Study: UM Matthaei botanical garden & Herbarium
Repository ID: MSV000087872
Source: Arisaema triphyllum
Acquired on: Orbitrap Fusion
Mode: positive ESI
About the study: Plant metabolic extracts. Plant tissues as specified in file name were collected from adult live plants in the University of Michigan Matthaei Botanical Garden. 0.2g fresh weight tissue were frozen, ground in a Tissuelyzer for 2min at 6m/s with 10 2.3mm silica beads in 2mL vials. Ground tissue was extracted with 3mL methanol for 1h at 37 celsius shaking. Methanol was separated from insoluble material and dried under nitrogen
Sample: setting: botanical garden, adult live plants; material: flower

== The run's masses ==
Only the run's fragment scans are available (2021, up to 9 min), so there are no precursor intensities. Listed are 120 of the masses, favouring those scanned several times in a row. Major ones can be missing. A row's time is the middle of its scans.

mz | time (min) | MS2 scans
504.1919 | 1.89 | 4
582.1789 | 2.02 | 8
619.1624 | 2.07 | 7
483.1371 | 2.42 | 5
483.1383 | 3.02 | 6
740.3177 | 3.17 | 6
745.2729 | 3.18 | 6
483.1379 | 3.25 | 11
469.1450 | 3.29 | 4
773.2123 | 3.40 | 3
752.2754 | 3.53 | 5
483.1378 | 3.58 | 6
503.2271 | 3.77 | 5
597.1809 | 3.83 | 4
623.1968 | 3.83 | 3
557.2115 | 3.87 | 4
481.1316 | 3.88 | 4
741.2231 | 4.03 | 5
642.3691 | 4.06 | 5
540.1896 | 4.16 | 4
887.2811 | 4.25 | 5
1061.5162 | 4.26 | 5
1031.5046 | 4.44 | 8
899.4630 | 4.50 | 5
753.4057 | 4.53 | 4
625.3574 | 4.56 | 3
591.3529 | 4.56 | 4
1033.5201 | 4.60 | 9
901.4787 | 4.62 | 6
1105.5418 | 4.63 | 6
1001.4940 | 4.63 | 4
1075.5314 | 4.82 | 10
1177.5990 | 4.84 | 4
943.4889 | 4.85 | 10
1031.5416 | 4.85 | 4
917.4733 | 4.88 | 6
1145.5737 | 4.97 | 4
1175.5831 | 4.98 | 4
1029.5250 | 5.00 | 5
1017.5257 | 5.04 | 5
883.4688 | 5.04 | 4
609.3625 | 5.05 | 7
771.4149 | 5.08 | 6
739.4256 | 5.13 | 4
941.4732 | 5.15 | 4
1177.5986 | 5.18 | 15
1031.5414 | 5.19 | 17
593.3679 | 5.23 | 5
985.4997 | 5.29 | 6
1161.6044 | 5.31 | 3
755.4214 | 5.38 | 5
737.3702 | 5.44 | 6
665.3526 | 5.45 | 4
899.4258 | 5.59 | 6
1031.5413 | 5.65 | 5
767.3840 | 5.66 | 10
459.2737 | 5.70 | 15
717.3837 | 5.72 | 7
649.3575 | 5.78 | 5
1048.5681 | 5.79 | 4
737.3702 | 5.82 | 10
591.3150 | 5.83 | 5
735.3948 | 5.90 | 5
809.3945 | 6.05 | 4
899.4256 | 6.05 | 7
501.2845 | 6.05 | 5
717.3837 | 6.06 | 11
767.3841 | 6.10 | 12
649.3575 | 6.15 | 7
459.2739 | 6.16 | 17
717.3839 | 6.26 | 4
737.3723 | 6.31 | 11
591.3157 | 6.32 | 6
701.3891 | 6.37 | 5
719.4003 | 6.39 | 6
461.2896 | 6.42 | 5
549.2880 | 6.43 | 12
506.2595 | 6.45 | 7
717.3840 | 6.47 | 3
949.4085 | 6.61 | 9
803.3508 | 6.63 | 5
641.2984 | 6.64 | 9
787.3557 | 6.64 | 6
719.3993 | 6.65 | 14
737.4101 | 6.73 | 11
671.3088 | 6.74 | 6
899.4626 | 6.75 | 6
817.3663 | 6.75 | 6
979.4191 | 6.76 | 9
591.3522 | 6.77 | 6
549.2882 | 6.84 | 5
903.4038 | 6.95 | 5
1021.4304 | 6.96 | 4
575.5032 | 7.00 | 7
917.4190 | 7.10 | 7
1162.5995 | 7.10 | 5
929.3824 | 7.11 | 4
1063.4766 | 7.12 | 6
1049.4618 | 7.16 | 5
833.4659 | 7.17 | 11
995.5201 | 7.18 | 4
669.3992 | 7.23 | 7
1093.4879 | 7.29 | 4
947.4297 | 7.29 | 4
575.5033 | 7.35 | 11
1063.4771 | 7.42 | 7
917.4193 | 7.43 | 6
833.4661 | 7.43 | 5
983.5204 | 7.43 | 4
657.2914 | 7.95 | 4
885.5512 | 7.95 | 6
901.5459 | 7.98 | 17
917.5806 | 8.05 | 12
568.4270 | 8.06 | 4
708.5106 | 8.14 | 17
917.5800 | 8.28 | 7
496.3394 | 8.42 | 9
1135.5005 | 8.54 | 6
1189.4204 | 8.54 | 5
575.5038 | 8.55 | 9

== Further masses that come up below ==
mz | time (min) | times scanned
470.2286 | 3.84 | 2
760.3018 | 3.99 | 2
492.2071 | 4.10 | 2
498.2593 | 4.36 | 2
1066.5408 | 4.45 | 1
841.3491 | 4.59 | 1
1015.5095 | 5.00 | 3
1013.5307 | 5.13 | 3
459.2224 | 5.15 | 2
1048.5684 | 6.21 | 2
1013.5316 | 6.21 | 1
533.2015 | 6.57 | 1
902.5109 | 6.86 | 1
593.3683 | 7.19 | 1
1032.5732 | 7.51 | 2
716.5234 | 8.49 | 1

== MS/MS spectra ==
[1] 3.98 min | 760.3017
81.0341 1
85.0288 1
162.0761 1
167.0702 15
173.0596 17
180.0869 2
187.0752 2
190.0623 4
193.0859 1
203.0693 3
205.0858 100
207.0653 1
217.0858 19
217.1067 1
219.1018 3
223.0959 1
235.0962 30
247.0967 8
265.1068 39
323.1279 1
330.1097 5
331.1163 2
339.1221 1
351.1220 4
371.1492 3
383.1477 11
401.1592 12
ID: Fragments: 265.1068 C14H17O5+, 235.0962 C13H15O4+, 205.0858 C12H13O3+. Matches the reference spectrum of Eleutheroside E. Formula C34H46O18, ion [M+NH4]+, structure COc1cc(C2OCC3C(c4cc(OC)c(OC5OC(CO)C(O)C(O)C5O)c(OC)c4)OCC23)cc(OC)c1OC1OC(CO)C(O)C(O)C1O. Regioisomers cannot be ruled out by MS2.

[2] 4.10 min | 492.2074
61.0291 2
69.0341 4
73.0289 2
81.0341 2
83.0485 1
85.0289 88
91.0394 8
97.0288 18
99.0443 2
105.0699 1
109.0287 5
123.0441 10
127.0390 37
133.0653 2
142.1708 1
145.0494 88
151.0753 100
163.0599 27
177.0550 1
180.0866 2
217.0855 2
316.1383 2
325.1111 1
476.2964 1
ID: Assigned product ions: 163.0599 C6H11O5+, 151.0753 C9H11O2+, 97.0288 C5H5O2+, 85.0289 C4H5O2+. Likely C=CCc1ccc(OC2OC(COC3OC(CO)C(O)C(O)C3O)C(O)C(O)C2O)c(O)c1 or a close isomer (C21H30O12, [M+NH4]+). Confidence 0.82. Likely class: Organooxygen compounds.

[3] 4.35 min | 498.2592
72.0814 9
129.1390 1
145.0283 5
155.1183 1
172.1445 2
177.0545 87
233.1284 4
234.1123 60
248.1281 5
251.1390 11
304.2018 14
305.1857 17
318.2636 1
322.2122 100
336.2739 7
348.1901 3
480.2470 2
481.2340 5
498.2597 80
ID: Fragments: 322.2122 C17H28N3O3+, 234.1123 C13H16NO3+, 177.0545 C10H9O3+. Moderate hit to Di-feruloyl-spermidine, COc1cc(C=CC(=O)NCCCCNCCCNC(=O)C=Cc2ccc(O)c(OC)c2)ccc1O; C27H35N3O6 as [M+H]+. The formula is firmer than the structure.

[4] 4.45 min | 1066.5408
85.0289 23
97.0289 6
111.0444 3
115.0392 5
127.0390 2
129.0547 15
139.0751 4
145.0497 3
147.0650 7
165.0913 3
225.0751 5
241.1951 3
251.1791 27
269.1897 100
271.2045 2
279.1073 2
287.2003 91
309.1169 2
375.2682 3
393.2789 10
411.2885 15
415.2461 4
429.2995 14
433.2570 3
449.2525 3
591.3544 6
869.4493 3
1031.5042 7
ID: Peaks explained: 429.2995 C27H41O4+, 411.2885 C27H39O3+, 85.0289 C4H5O2+. [M+NH4]+ of C50H80O23; a weak lead is C=C(CCC1(O)OC2CC3C4CC=C5CC(O)CC(OC6OCC(O)C(O)C6OC6OC(C)C(O)C(OC7OC(CO)C(O)C(O)C7O)C6O)C5(C)C4CCC3(C)C2C1C)COC1OC(CO)C(O)C(O)C1O or something close to it. Confidence 0.52. Likely class: Steroids and steroid derivatives.

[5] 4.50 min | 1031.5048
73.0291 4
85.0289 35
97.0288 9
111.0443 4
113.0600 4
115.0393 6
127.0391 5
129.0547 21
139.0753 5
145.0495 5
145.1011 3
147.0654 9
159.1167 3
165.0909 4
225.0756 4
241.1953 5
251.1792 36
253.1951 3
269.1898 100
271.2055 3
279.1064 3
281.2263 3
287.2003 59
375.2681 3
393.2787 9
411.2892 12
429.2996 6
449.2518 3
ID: Comes out with scan 4, and together they fit one molecule, C50H80O23, as [M+NH4]+ there and [M+H-H2O]+ here. Going by this scan only: Assigned product ions: 429.2996 C27H41O4+, 411.2892 C27H39O3+, 393.2787 C27H37O2+, 147.0654 C6H11O4+, 97.0288 C5H5O2+, 85.0289 C4H5O2+. [M+H-H2O]+ of C50H80O23; a weak lead is Ruscoside, C=C(CCC1(O)OC2CC3C4CC=C5CC(OC6OCC(O)C(O)C6OC6OC(C)C(O)C(OC7OC(CO)C(O)C(O)C7O)C6O)CC(O)C5(C)C4CCC3(C)C2C1C)COC1OC(CO)C(O)C(O)C1O or something close to it. Confidence 0.51.

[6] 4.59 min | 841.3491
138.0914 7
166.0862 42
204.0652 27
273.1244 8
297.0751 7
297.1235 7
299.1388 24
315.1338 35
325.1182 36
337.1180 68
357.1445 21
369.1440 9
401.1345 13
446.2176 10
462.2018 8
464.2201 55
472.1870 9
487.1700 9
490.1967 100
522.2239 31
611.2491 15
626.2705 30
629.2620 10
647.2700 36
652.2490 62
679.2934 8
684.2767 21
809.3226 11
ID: Neutral losses: CH4O to 809.3226. Peaks explained: 652.2490 C33H38N3O11+, 490.1967 C27H28N3O6+, 337.1180 C19H17N2O4+, 325.1182 C18H17N2O4+, 315.1338 C17H19N2O4+, 166.0862 C9H12NO2+. [M+H]+ of C41H52N4O15; a weak lead is COC(=O)C1C(=O)c2c([nH]c(Cc3[nH]c(C=O)c(C)c3CCOC3OC(CO)C(O)C(O)C3O)c2C)C1c1[nH]c(CC2NC(=O)C(C(O)CO)=C2C)c(C)c1CCC(=O)O or something close to it. Confidence 0.67. Likely class: Tetrapyrroles and derivatives.

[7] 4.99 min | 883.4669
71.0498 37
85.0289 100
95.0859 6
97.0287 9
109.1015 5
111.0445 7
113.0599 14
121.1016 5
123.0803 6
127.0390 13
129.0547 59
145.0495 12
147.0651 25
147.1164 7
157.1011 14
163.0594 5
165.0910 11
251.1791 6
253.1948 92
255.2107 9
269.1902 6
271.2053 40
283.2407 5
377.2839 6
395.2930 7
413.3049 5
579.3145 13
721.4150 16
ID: Neutral losses: C6H10O5 to 721.4150. Fragments: 271.2053 C19H27O+, 253.1948 C19H25+, 85.0289 C4H5O2+. [M+H]+ of C45H70O17; a weak lead is C=C1CCC2(OC1)OC1CC3C4CC=C5CC(OC6OC(CO)C(OC7OC(CO)C(O)C(O)C7O)C(O)C6OC6OC(C)C(O)C(O)C6O)CCC5(C)C4CCC3(C)C1C2C or something close to it. Confidence 0.52. Likely class: Steroids and steroid derivatives.

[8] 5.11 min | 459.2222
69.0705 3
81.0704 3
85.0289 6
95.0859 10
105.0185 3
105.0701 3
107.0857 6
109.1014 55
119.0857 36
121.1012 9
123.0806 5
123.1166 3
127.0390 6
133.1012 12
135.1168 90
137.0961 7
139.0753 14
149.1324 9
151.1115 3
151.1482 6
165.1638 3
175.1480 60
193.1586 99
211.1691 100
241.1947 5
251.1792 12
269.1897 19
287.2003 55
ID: Neutral losses: C12H20O10 to 135.1168. Assigned ions: 211.1691 C13H23O2+, 193.1586 C13H21O+, 175.1480 C13H19+, 135.1168 C10H15+, 119.0857 C9H11+, 109.1014 C8H13+. [M+H]+ of C22H34O10; a weak lead is CC1=CC(=O)CC(C)(C)C1CCC(C)OC1OC(COC(=O)CC(=O)O)C(O)C(O)C1O or something close to it. Confidence 0.69. Likely class: Fatty Acyls.

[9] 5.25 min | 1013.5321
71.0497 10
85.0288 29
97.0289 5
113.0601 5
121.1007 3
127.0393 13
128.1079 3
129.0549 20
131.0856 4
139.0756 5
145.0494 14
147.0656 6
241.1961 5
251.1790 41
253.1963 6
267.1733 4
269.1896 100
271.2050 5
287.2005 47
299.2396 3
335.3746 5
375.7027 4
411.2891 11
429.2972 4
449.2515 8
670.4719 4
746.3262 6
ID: Fragments: 411.2891 C27H39O3+, 271.2050 C19H27O+, 147.0656 C6H11O4+, 113.0601 C6H9O2+, 85.0288 C4H5O2+, 71.0497 C4H7O+. [M+H-H2O]+ of C51H82O21; a weak lead is CC1CCC2(OC1)OC1CC3C4CC=C5CC(OC6OC(CO)C(OC7OC(CO)C(O)C(O)C7OC7OC(C)C(O)C(O)C7O)C(O)C6OC6OC(C)C(O)C(O)C6O)CCC5(C)C4CCC3(C)C1C2C or something close to it. Confidence 0.50. Likely class: Steroids and steroid derivatives.

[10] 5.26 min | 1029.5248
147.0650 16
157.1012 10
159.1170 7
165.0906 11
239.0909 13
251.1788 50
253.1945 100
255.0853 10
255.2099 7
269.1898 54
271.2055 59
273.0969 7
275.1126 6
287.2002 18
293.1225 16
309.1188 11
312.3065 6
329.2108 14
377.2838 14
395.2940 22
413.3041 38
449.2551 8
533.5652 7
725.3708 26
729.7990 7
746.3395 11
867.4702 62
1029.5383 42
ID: Assigned product ions: 271.2055 C19H27O+, 253.1945 C19H25+. [M+H-H2O]+ of C51H82O22; a weak lead is CC1=C(CCC(C)COC2OC(CO)C(O)C(O)C2O)OC2CC3C4CC=C5CC(OC6OC(CO)C(OC7OC(CO)C(O)C(O)C7O)C(O)C6OC6OC(C)C(O)C(O)C6O)CCC5(C)C4CCC3(C)C12 or something close to it. Confidence 0.51.

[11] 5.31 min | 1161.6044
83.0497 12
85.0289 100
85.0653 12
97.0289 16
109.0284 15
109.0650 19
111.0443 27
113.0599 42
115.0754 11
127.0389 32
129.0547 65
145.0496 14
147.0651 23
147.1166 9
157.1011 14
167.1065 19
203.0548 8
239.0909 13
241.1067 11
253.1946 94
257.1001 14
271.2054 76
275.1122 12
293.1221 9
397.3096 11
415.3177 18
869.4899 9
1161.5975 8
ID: Fragment formulas: 271.2054 C19H27O+, 253.1946 C19H25+, 85.0289 C4H5O2+. [M+H]+ of C57H92O24; a weak lead is CC1CCC2(OC1)OC1CC3C4CC=C5CC(OC6OC(CO)C(OC7OC(C)C(OC8OC(C)C(OC9OC(C)C(OC%10OC(C)C(O)C(O)C%10O)C(O)C9O)C(O)C8O)C(O)C7O)C(O)C6O)CCC5(C)C4CCC3(C)C1C2C or something close to it. Confidence 0.51.

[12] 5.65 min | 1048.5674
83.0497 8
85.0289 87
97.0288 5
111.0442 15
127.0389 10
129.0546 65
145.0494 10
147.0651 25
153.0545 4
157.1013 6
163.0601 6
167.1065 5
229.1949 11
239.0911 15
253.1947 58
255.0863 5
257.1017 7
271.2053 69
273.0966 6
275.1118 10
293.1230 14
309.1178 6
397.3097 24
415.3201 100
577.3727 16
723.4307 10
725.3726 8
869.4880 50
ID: Assigned product ions: 415.3201 C27H43O3+, 85.0289 C4H5O2+. Likely Pseudoprotodioscin, CC1=C(CCC(C)COC2OC(CO)C(O)C(O)C2O)OC2CC3C4CC=C5CC(OC6OC(CO)C(OC7OC(C)C(O)C(O)C7O)C(O)C6OC6OC(C)C(O)C(O)C6O)CCC5(C)C4CCC3(C)C12 or a close isomer (C51H82O21, [M+NH4]+). Confidence 0.90.
Ranked candidates for C51H82O21 [M+NH4]+:
- Pseudoprotodioscin, CC1=C(CCC(C)COC2OC(CO)C(O)C(O)C2O)OC2CC3C4CC=C5CC(OC6OC(CO)C(OC7OC(C)C(O)C(O)C7O)C(O)C6OC6OC(C)C(O)C(O)C6O)CCC5(C)C4CCC3(C)C12 (0.14)
- CC1=C(CCC(C)COC2OC(CO)C(O)C(O)C2O)OC2CC3C4CC=C5CC(OC6OC(CO)C(O)C(OC7OC(C)C(O)C(O)C7O)C6OC6OC(C)C(O)C(O)C6O)CCC5(C)C4CCC3(C)C12 (0.06)
- CC1=C(CCC(C)COC2C(O)OC(CO)C(O)C2O)OC2CC3C4CC=C5CC(OC6OC(CO)C(OC7OC(C)C(O)C(O)C7O)C(O)C6OC6OC(C)C(O)C(O)C6O)CCC5(C)C4CCC3(C)C12 (0.05)
- something else (0.75)

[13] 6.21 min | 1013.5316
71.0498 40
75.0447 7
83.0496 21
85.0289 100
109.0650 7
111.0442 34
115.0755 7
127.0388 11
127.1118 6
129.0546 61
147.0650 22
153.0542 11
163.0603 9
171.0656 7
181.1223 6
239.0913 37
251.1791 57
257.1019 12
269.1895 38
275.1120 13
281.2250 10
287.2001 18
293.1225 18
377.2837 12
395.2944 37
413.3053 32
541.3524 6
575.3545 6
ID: Peaks explained: 85.0289 C4H5O2+, 71.0498 C4H7O+. [M+H-H2O]+ of C51H82O21; a weak lead is CC1CCC2(OC1)OC1CC3C4CC=C5CC(OC6OC(CO)C(O)C(O)C6OC6OC(C)C(OC7OC(C)C(OC8OC(C)C(O)C(O)C8O)C(O)C7O)C(O)C6O)CCC5(C)C4CCC3(C)C1(O)C2C or something close to it. Confidence 0.52. Likely class: Steroids and steroid derivatives.

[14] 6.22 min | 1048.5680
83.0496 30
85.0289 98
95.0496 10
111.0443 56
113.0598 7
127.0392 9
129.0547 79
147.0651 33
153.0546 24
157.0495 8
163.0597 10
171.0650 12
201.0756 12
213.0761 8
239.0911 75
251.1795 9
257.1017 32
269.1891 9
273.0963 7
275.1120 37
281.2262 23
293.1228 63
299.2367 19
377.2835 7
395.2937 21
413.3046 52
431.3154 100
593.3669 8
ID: Appears at about the same time as scan 13, and together they fit one molecule, C51H82O21, as [M+H-H2O]+ there and [M+NH4]+ here. From this scan alone: Peaks explained: 431.3154 C27H43O4+, 293.1228 C12H21O8+, 239.0911 C12H15O5+, 85.0289 C4H5O2+. Likely Chonglou Saponin VII, CC1CCC2(OC1)OC1CC3C4CC=C5CC(OC6OC(CO)C(OC7OC(C)C(OC8OC(C)C(O)C(O)C8O)C(O)C7O)C(O)C6OC6OC(C)C(O)C(O)C6O)CCC5(C)C4CCC3(C)C1(O)C2C or a close isomer (C51H82O21, [M+NH4]+). Confidence 0.83. Likely class: Steroids and steroid derivatives.

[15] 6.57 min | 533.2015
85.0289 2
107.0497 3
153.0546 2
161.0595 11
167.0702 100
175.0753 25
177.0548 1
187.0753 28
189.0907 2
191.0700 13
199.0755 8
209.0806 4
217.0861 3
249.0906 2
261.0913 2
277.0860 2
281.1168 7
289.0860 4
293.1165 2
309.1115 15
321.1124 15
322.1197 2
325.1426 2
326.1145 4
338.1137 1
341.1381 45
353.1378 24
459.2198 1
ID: Neutral losses: C6H12O6 to 353.1378. Fragment formulas: 353.1378 C21H21O5+, 341.1381 C20H21O5+, 309.1115 C19H17O4+, 187.0753 C12H11O2+, 175.0753 C11H11O2+, 167.0702 C9H11O3+. [M+H-H2O]+ of C27H34O12; a weak lead is COc1cc(C2Oc3c(OC)cc(C=CCO)cc3C2COC2OC(CO)C(O)C(O)C2O)cc(OC)c1O or something close to it. Confidence 0.51. Likely class: 2-arylbenzofuran flavonoids.

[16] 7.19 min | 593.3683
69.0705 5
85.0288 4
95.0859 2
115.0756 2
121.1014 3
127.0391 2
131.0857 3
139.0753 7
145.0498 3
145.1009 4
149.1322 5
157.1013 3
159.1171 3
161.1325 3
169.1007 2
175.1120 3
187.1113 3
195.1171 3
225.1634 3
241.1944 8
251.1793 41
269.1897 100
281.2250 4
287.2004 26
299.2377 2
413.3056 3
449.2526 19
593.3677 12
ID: Fragment formulas: 449.2526 C25H37O7+, 241.1944 C18H25+, 149.1322 C11H17+, 139.0753 C8H11O2+, 69.0705 C5H9+. [M+H]+ of C33H52O9; a weak lead is CC1CCC2(OC1)OC1CC3C4CC=C5CC(OC6OC(CO)C(O)C(O)C6O)CC(O)C5(C)C4CCC3(C)C1C2C or something close to it. Confidence 0.50. Likely class: Steroids and steroid derivatives.

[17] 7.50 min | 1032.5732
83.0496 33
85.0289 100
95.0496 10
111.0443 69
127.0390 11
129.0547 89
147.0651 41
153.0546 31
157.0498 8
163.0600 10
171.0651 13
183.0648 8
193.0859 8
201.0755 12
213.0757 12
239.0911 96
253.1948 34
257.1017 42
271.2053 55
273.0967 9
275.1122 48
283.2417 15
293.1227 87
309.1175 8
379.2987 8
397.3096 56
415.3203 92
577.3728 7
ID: Fragment formulas: 239.0911 C12H15O5+, 85.0289 C4H5O2+. [M+NH4]+ of C51H82O20; a weak lead is CC1CCC2(OC1)OC1CC3C4CC=C5CC(OC6OC(CO)C(OC7OC(C)C(O)C(O)C7O)C(O)C6OC6OC(C)C(OC7OC(C)C(O)C(O)C7O)C(O)C6O)CCC5(C)C4CCC3(C)C1C2C or something close to it. Confidence 0.51. Likely class: Steroids and steroid derivatives.

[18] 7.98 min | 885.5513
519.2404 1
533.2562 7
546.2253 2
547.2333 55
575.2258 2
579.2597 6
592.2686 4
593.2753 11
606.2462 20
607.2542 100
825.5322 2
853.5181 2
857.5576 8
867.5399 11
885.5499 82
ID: Neutral losses: H2O to 867.5399. [M+H]+ of C55H72N4O6; a weak lead is Pheophytin-b, C=Cc1c(C)c2cc3nc(c4c5[nH]c(cc6nc(cc1[nH]2)C(C=O)=C6CC)c(C)c5C(=O)C4C(=O)OC)C(CCC(=O)OCC=C(C)CCCC(C)CCCC(C)CCCC(C)C)C3C or something close to it. Confidence 0.61. Likely class: Tetrapyrroles and derivatives. A better scan would help confirm this.

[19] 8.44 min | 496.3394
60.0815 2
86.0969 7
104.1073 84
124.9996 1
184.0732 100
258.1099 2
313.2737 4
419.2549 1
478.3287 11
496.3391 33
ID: LPC 16:0, C24H50NO7P, [M+H]+; lysophosphatidylcholine by its class-specific fragments.

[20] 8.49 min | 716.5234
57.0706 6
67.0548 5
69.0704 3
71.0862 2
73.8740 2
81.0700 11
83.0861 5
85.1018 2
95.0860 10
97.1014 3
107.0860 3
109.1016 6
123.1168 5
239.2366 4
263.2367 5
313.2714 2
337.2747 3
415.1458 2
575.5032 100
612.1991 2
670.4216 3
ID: Peaks explained: 575.5032 C37H67O4+, 109.1016 C8H13+, 95.0860 C7H11+, 83.0861 C6H11+, 81.0700 C6H9+, 57.0706 C4H9+. Lipid: PE 34:2 (C39H74NO8P, [M+H]+). Only the total of carbons and double bonds is known.

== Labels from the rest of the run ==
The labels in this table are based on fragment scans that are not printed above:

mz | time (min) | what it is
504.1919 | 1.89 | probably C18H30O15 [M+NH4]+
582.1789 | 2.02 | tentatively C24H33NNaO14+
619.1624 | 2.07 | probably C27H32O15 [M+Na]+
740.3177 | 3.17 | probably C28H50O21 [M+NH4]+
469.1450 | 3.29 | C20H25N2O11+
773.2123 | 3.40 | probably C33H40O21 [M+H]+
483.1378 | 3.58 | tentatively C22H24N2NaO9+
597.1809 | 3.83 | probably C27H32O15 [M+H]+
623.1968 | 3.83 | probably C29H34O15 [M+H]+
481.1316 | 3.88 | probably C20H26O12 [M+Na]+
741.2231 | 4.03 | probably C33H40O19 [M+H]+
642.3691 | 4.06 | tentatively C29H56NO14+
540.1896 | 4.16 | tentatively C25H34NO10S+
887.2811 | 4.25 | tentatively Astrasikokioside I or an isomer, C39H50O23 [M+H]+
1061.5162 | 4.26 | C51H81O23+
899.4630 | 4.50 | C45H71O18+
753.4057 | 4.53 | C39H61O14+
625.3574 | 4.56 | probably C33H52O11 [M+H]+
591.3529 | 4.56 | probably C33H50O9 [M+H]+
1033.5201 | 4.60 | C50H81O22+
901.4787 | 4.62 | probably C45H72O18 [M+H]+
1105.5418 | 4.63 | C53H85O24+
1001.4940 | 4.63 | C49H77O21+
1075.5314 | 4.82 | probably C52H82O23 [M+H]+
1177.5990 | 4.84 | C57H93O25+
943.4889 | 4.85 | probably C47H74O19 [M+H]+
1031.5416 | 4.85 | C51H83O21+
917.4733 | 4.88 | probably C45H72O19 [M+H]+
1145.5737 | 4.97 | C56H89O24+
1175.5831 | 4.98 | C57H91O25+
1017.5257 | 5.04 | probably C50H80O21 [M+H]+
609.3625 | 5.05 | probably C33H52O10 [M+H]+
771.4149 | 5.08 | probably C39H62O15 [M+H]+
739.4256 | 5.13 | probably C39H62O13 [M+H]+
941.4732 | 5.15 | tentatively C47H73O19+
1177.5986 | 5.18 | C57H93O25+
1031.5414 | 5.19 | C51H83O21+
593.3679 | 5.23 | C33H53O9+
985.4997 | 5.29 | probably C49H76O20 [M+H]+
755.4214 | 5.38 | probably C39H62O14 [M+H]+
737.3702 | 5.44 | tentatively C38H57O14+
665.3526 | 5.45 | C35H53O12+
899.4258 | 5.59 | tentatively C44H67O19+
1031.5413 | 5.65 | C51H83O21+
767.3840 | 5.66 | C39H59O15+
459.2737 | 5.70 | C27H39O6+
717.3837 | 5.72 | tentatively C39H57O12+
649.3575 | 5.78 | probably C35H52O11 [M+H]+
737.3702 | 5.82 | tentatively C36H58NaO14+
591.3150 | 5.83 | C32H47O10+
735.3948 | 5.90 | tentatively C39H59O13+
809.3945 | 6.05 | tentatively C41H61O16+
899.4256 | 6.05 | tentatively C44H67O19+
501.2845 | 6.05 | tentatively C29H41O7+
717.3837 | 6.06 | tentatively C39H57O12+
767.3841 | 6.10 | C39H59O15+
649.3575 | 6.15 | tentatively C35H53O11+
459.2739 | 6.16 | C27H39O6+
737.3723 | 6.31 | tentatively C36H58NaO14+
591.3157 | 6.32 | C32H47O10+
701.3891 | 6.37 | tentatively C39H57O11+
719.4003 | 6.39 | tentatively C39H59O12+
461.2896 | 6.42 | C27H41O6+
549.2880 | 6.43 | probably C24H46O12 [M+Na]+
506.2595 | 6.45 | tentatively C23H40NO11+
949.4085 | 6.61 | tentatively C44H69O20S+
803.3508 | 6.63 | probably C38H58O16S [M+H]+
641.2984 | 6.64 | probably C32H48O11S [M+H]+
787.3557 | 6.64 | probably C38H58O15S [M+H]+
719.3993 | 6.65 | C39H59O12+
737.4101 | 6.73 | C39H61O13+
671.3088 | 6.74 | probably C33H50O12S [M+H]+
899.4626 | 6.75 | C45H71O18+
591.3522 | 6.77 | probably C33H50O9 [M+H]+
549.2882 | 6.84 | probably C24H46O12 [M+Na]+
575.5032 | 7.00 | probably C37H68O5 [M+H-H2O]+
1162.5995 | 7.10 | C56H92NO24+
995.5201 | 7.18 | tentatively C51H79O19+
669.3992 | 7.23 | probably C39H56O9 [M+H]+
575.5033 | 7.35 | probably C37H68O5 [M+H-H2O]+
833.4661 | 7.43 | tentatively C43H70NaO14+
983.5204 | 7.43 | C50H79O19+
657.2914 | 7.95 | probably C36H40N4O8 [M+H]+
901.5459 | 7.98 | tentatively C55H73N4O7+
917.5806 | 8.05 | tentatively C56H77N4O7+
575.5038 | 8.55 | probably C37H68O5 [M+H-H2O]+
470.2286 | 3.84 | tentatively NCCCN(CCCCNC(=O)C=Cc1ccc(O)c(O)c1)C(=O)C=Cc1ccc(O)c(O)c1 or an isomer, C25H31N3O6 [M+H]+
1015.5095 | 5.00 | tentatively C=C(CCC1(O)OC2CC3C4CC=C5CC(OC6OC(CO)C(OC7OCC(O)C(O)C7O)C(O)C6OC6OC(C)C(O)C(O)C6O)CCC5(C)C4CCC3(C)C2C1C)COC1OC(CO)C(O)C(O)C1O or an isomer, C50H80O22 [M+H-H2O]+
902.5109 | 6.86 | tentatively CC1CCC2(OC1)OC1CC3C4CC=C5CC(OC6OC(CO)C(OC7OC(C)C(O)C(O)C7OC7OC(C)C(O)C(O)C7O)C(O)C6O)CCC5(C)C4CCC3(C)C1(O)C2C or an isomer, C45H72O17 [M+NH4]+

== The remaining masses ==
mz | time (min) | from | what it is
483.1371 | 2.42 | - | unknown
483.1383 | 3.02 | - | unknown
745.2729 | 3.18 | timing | probably [M+Na]+ of the molecule that gives 740.3177 (C28H50O21)
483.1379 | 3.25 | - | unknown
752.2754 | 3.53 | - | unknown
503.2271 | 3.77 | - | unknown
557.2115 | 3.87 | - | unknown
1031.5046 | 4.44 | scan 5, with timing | tentatively Ruscoside or an isomer, C50H80O23 [M+H-H2O]+, though it may just be [M+H-H2O]+ of the molecule that gives 1066.5408 (C50H80O23)
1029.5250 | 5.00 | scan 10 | tentatively CC1=C(CCC(C)COC2OC(CO)C(O)C(O)C2O)OC2CC3C4CC=C5CC(OC6OC(CO)C(OC7OC(CO)C(O)C(O)C7O)C(O)C6OC6OC(C)C(O)C(O)C6O)CCC5(C)C4CCC3(C)C12 or an isomer, C51H82O22 [M+H-H2O]+
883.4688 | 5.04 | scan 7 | tentatively C=C1CCC2(OC1)OC1CC3C4CC=C5CC(OC6OC(CO)C(OC7OC(CO)C(O)C(O)C7O)C(O)C6OC6OC(C)C(O)C(O)C6O)CCC5(C)C4CCC3(C)C1C2C or an isomer, C45H70O17 [M+H]+
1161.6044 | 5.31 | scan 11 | tentatively CC1CCC2(OC1)OC1CC3C4CC=C5CC(OC6OC(CO)C(OC7OC(C)C(OC8OC(C)C(OC9OC(C)C(OC%10OC(C)C(O)C(O)C%10O)C(O)C9O)C(O)C8O)C(O)C7O)C(O)C6O)CCC5(C)C4CCC3(C)C1C2C or an isomer, C57H92O24 [M+H]+
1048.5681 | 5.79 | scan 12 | likely Pseudoprotodioscin or an isomer, C51H82O21 [M+NH4]+
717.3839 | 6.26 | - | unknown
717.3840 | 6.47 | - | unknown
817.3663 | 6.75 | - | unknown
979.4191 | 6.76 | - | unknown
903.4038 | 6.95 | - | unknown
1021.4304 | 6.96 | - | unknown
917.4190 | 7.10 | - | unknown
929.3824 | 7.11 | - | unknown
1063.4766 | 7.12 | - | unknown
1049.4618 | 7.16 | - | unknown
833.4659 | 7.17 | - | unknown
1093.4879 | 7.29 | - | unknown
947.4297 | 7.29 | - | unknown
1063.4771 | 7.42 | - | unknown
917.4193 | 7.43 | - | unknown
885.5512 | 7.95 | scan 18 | tentatively Pheophytin-b or an isomer, C55H72N4O6 [M+H]+
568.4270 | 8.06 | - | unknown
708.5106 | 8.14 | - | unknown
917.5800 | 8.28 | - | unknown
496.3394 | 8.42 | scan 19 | LPC 16:0, C24H50NO7P [M+H]+
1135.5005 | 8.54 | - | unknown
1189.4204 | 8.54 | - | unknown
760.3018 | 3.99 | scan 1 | putatively Eleutheroside E or an isomer, C34H46O18 [M+NH4]+
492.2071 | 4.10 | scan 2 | likely C=CCc1ccc(OC2OC(COC3OC(CO)C(O)C(O)C3O)C(O)C(O)C2O)c(O)c1 or an isomer, C21H30O12 [M+NH4]+
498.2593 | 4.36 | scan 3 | tentatively Di-feruloyl-spermidine or an isomer, C27H35N3O6 [M+H]+
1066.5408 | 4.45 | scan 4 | tentatively C=C(CCC1(O)OC2CC3C4CC=C5CC(O)CC(OC6OCC(O)C(O)C6OC6OC(C)C(O)C(OC7OC(CO)C(O)C(O)C7O)C6O)C5(C)C4CCC3(C)C2C1C)COC1OC(CO)C(O)C(O)C1O or an isomer, C50H80O23 [M+NH4]+
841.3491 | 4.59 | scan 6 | tentatively COC(=O)C1C(=O)c2c([nH]c(Cc3[nH]c(C=O)c(C)c3CCOC3OC(CO)C(O)C(O)C3O)c2C)C1c1[nH]c(CC2NC(=O)C(C(O)CO)=C2C)c(C)c1CCC(=O)O or an isomer, C41H52N4O15 [M+H]+
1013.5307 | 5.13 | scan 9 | tentatively CC1CCC2(OC1)OC1CC3C4CC=C5CC(OC6OC(CO)C(OC7OC(CO)C(O)C(O)C7OC7OC(C)C(O)C(O)C7O)C(O)C6OC6OC(C)C(O)C(O)C6O)CCC5(C)C4CCC3(C)C1C2C or an isomer, C51H82O21 [M+H-H2O]+
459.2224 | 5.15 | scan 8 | tentatively CC1=CC(=O)CC(C)(C)C1CCC(C)OC1OC(COC(=O)CC(=O)O)C(O)C(O)C1O or an isomer, C22H34O10 [M+H]+
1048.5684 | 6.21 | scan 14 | likely Chonglou Saponin VII or an isomer, C51H82O21 [M+NH4]+
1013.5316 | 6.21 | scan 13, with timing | tentatively CC1CCC2(OC1)OC1CC3C4CC=C5CC(OC6OC(CO)C(O)C(O)C6OC6OC(C)C(OC7OC(C)C(OC8OC(C)C(O)C(O)C8O)C(O)C7O)C(O)C6O)CCC5(C)C4CCC3(C)C1(O)C2C or an isomer, C51H82O21 [M+H-H2O]+, though it may just be [M+H-H2O]+ of the molecule that gives 1048.5684 (likely Chonglou Saponin VII or an isomer)
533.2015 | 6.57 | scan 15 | tentatively COc1cc(C2Oc3c(OC)cc(C=CCO)cc3C2COC2OC(CO)C(O)C(O)C2O)cc(OC)c1O or an isomer, C27H34O12 [M+H-H2O]+
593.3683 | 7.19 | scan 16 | tentatively CC1CCC2(OC1)OC1CC3C4CC=C5CC(OC6OC(CO)C(O)C(O)C6O)CC(O)C5(C)C4CCC3(C)C1C2C or an isomer, C33H52O9 [M+H]+
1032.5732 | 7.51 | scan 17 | tentatively CC1CCC2(OC1)OC1CC3C4CC=C5CC(OC6OC(CO)C(OC7OC(C)C(O)C(O)C7O)C(O)C6OC6OC(C)C(OC7OC(C)C(O)C(O)C7O)C(O)C6O)CCC5(C)C4CCC3(C)C1C2C or an isomer, C51H82O20 [M+NH4]+
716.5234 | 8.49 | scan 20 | PE 34:2, C39H74NO8P [M+H]+

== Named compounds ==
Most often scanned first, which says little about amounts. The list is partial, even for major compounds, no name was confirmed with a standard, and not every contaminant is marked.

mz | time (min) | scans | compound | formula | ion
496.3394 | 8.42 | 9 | LPC 16:0 | C24H50NO7P | [M+H]+
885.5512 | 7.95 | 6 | tentatively Pheophytin-b or an isomer | C55H72N4O6 | [M+H]+
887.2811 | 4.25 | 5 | tentatively Astrasikokioside I or an isomer | C39H50O23 | [M+H]+
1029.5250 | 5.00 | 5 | tentatively CC1=C(CCC(C)COC2OC(CO)C(O)C(O)C2O)OC2CC3C4CC=C5CC(OC6OC(CO)C(OC7OC(CO)C(O)C(O)C7O)C(O)C6OC6OC(C)C(O)C(O)C6O)CCC5(C)C4CCC3(C)C12 or an isomer | C51H82O22 | [M+H-H2O]+
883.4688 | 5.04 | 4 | tentatively C=C1CCC2(OC1)OC1CC3C4CC=C5CC(OC6OC(CO)C(OC7OC(CO)C(O)C(O)C7O)C(O)C6OC6OC(C)C(O)C(O)C6O)CCC5(C)C4CCC3(C)C1C2C or an isomer | C45H70O17 | [M+H]+
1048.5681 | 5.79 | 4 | likely Pseudoprotodioscin or an isomer | C51H82O21 | [M+NH4]+
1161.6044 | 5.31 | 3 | tentatively CC1CCC2(OC1)OC1CC3C4CC=C5CC(OC6OC(CO)C(OC7OC(C)C(OC8OC(C)C(OC9OC(C)C(OC%10OC(C)C(O)C(O)C%10O)C(O)C9O)C(O)C8O)C(O)C7O)C(O)C6O)CCC5(C)C4CCC3(C)C1C2C or an isomer | C57H92O24 | [M+H]+
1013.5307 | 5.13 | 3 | tentatively CC1CCC2(OC1)OC1CC3C4CC=C5CC(OC6OC(CO)C(OC7OC(CO)C(O)C(O)C7OC7OC(C)C(O)C(O)C7O)C(O)C6OC6OC(C)C(O)C(O)C6O)CCC5(C)C4CCC3(C)C1C2C or an isomer | C51H82O21 | [M+H-H2O]+
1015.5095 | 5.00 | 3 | tentatively C=C(CCC1(O)OC2CC3C4CC=C5CC(OC6OC(CO)C(OC7OCC(O)C(O)C7O)C(O)C6OC6OC(C)C(O)C(O)C6O)CCC5(C)C4CCC3(C)C2C1C)COC1OC(CO)C(O)C(O)C1O or an isomer | C50H80O22 | [M+H-H2O]+
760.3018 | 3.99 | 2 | putatively Eleutheroside E or an isomer | C34H46O18 | [M+NH4]+
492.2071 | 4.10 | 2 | likely C=CCc1ccc(OC2OC(COC3OC(CO)C(O)C(O)C3O)C(O)C(O)C2O)c(O)c1 or an isomer | C21H30O12 | [M+NH4]+
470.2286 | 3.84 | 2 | tentatively NCCCN(CCCCNC(=O)C=Cc1ccc(O)c(O)c1)C(=O)C=Cc1ccc(O)c(O)c1 or an isomer | C25H31N3O6 | [M+H]+
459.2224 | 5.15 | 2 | tentatively CC1=CC(=O)CC(C)(C)C1CCC(C)OC1OC(COC(=O)CC(=O)O)C(O)C(O)C1O or an isomer | C22H34O10 | [M+H]+
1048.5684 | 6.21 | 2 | likely Chonglou Saponin VII or an isomer | C51H82O21 | [M+NH4]+
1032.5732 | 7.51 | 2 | tentatively CC1CCC2(OC1)OC1CC3C4CC=C5CC(OC6OC(CO)C(OC7OC(C)C(O)C(O)C7O)C(O)C6OC6OC(C)C(OC7OC(C)C(O)C(O)C7O)C(O)C6O)CCC5(C)C4CCC3(C)C1C2C or an isomer | C51H82O20 | [M+NH4]+
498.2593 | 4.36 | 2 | tentatively Di-feruloyl-spermidine or an isomer | C27H35N3O6 | [M+H]+
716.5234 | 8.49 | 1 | PE 34:2 | C39H74NO8P | [M+H]+
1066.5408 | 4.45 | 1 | tentatively C=C(CCC1(O)OC2CC3C4CC=C5CC(O)CC(OC6OCC(O)C(O)C6OC6OC(C)C(O)C(OC7OC(CO)C(O)C(O)C7O)C6O)C5(C)C4CCC3(C)C2C1C)COC1OC(CO)C(O)C(O)C1O or an isomer | C50H80O23 | [M+NH4]+
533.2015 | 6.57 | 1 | tentatively COc1cc(C2Oc3c(OC)cc(C=CCO)cc3C2COC2OC(CO)C(O)C(O)C2O)cc(OC)c1O or an isomer | C27H34O12 | [M+H-H2O]+
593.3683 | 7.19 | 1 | tentatively CC1CCC2(OC1)OC1CC3C4CC=C5CC(OC6OC(CO)C(O)C(O)C6O)CC(O)C5(C)C4CCC3(C)C1C2C or an isomer | C33H52O9 | [M+H]+
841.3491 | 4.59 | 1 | tentatively COC(=O)C1C(=O)c2c([nH]c(Cc3[nH]c(C=O)c(C)c3CCOC3OC(CO)C(O)C(O)C3O)c2C)C1c1[nH]c(CC2NC(=O)C(C(O)CO)=C2C)c(C)c1CCC(=O)O or an isomer | C41H52N4O15 | [M+H]+
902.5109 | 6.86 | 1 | tentatively CC1CCC2(OC1)OC1CC3C4CC=C5CC(OC6OC(CO)C(OC7OC(C)C(O)C(O)C7OC7OC(C)C(O)C(O)C7O)C(O)C6O)CCC5(C)C4CCC3(C)C1(O)C2C or an isomer | C45H72O17 | [M+NH4]+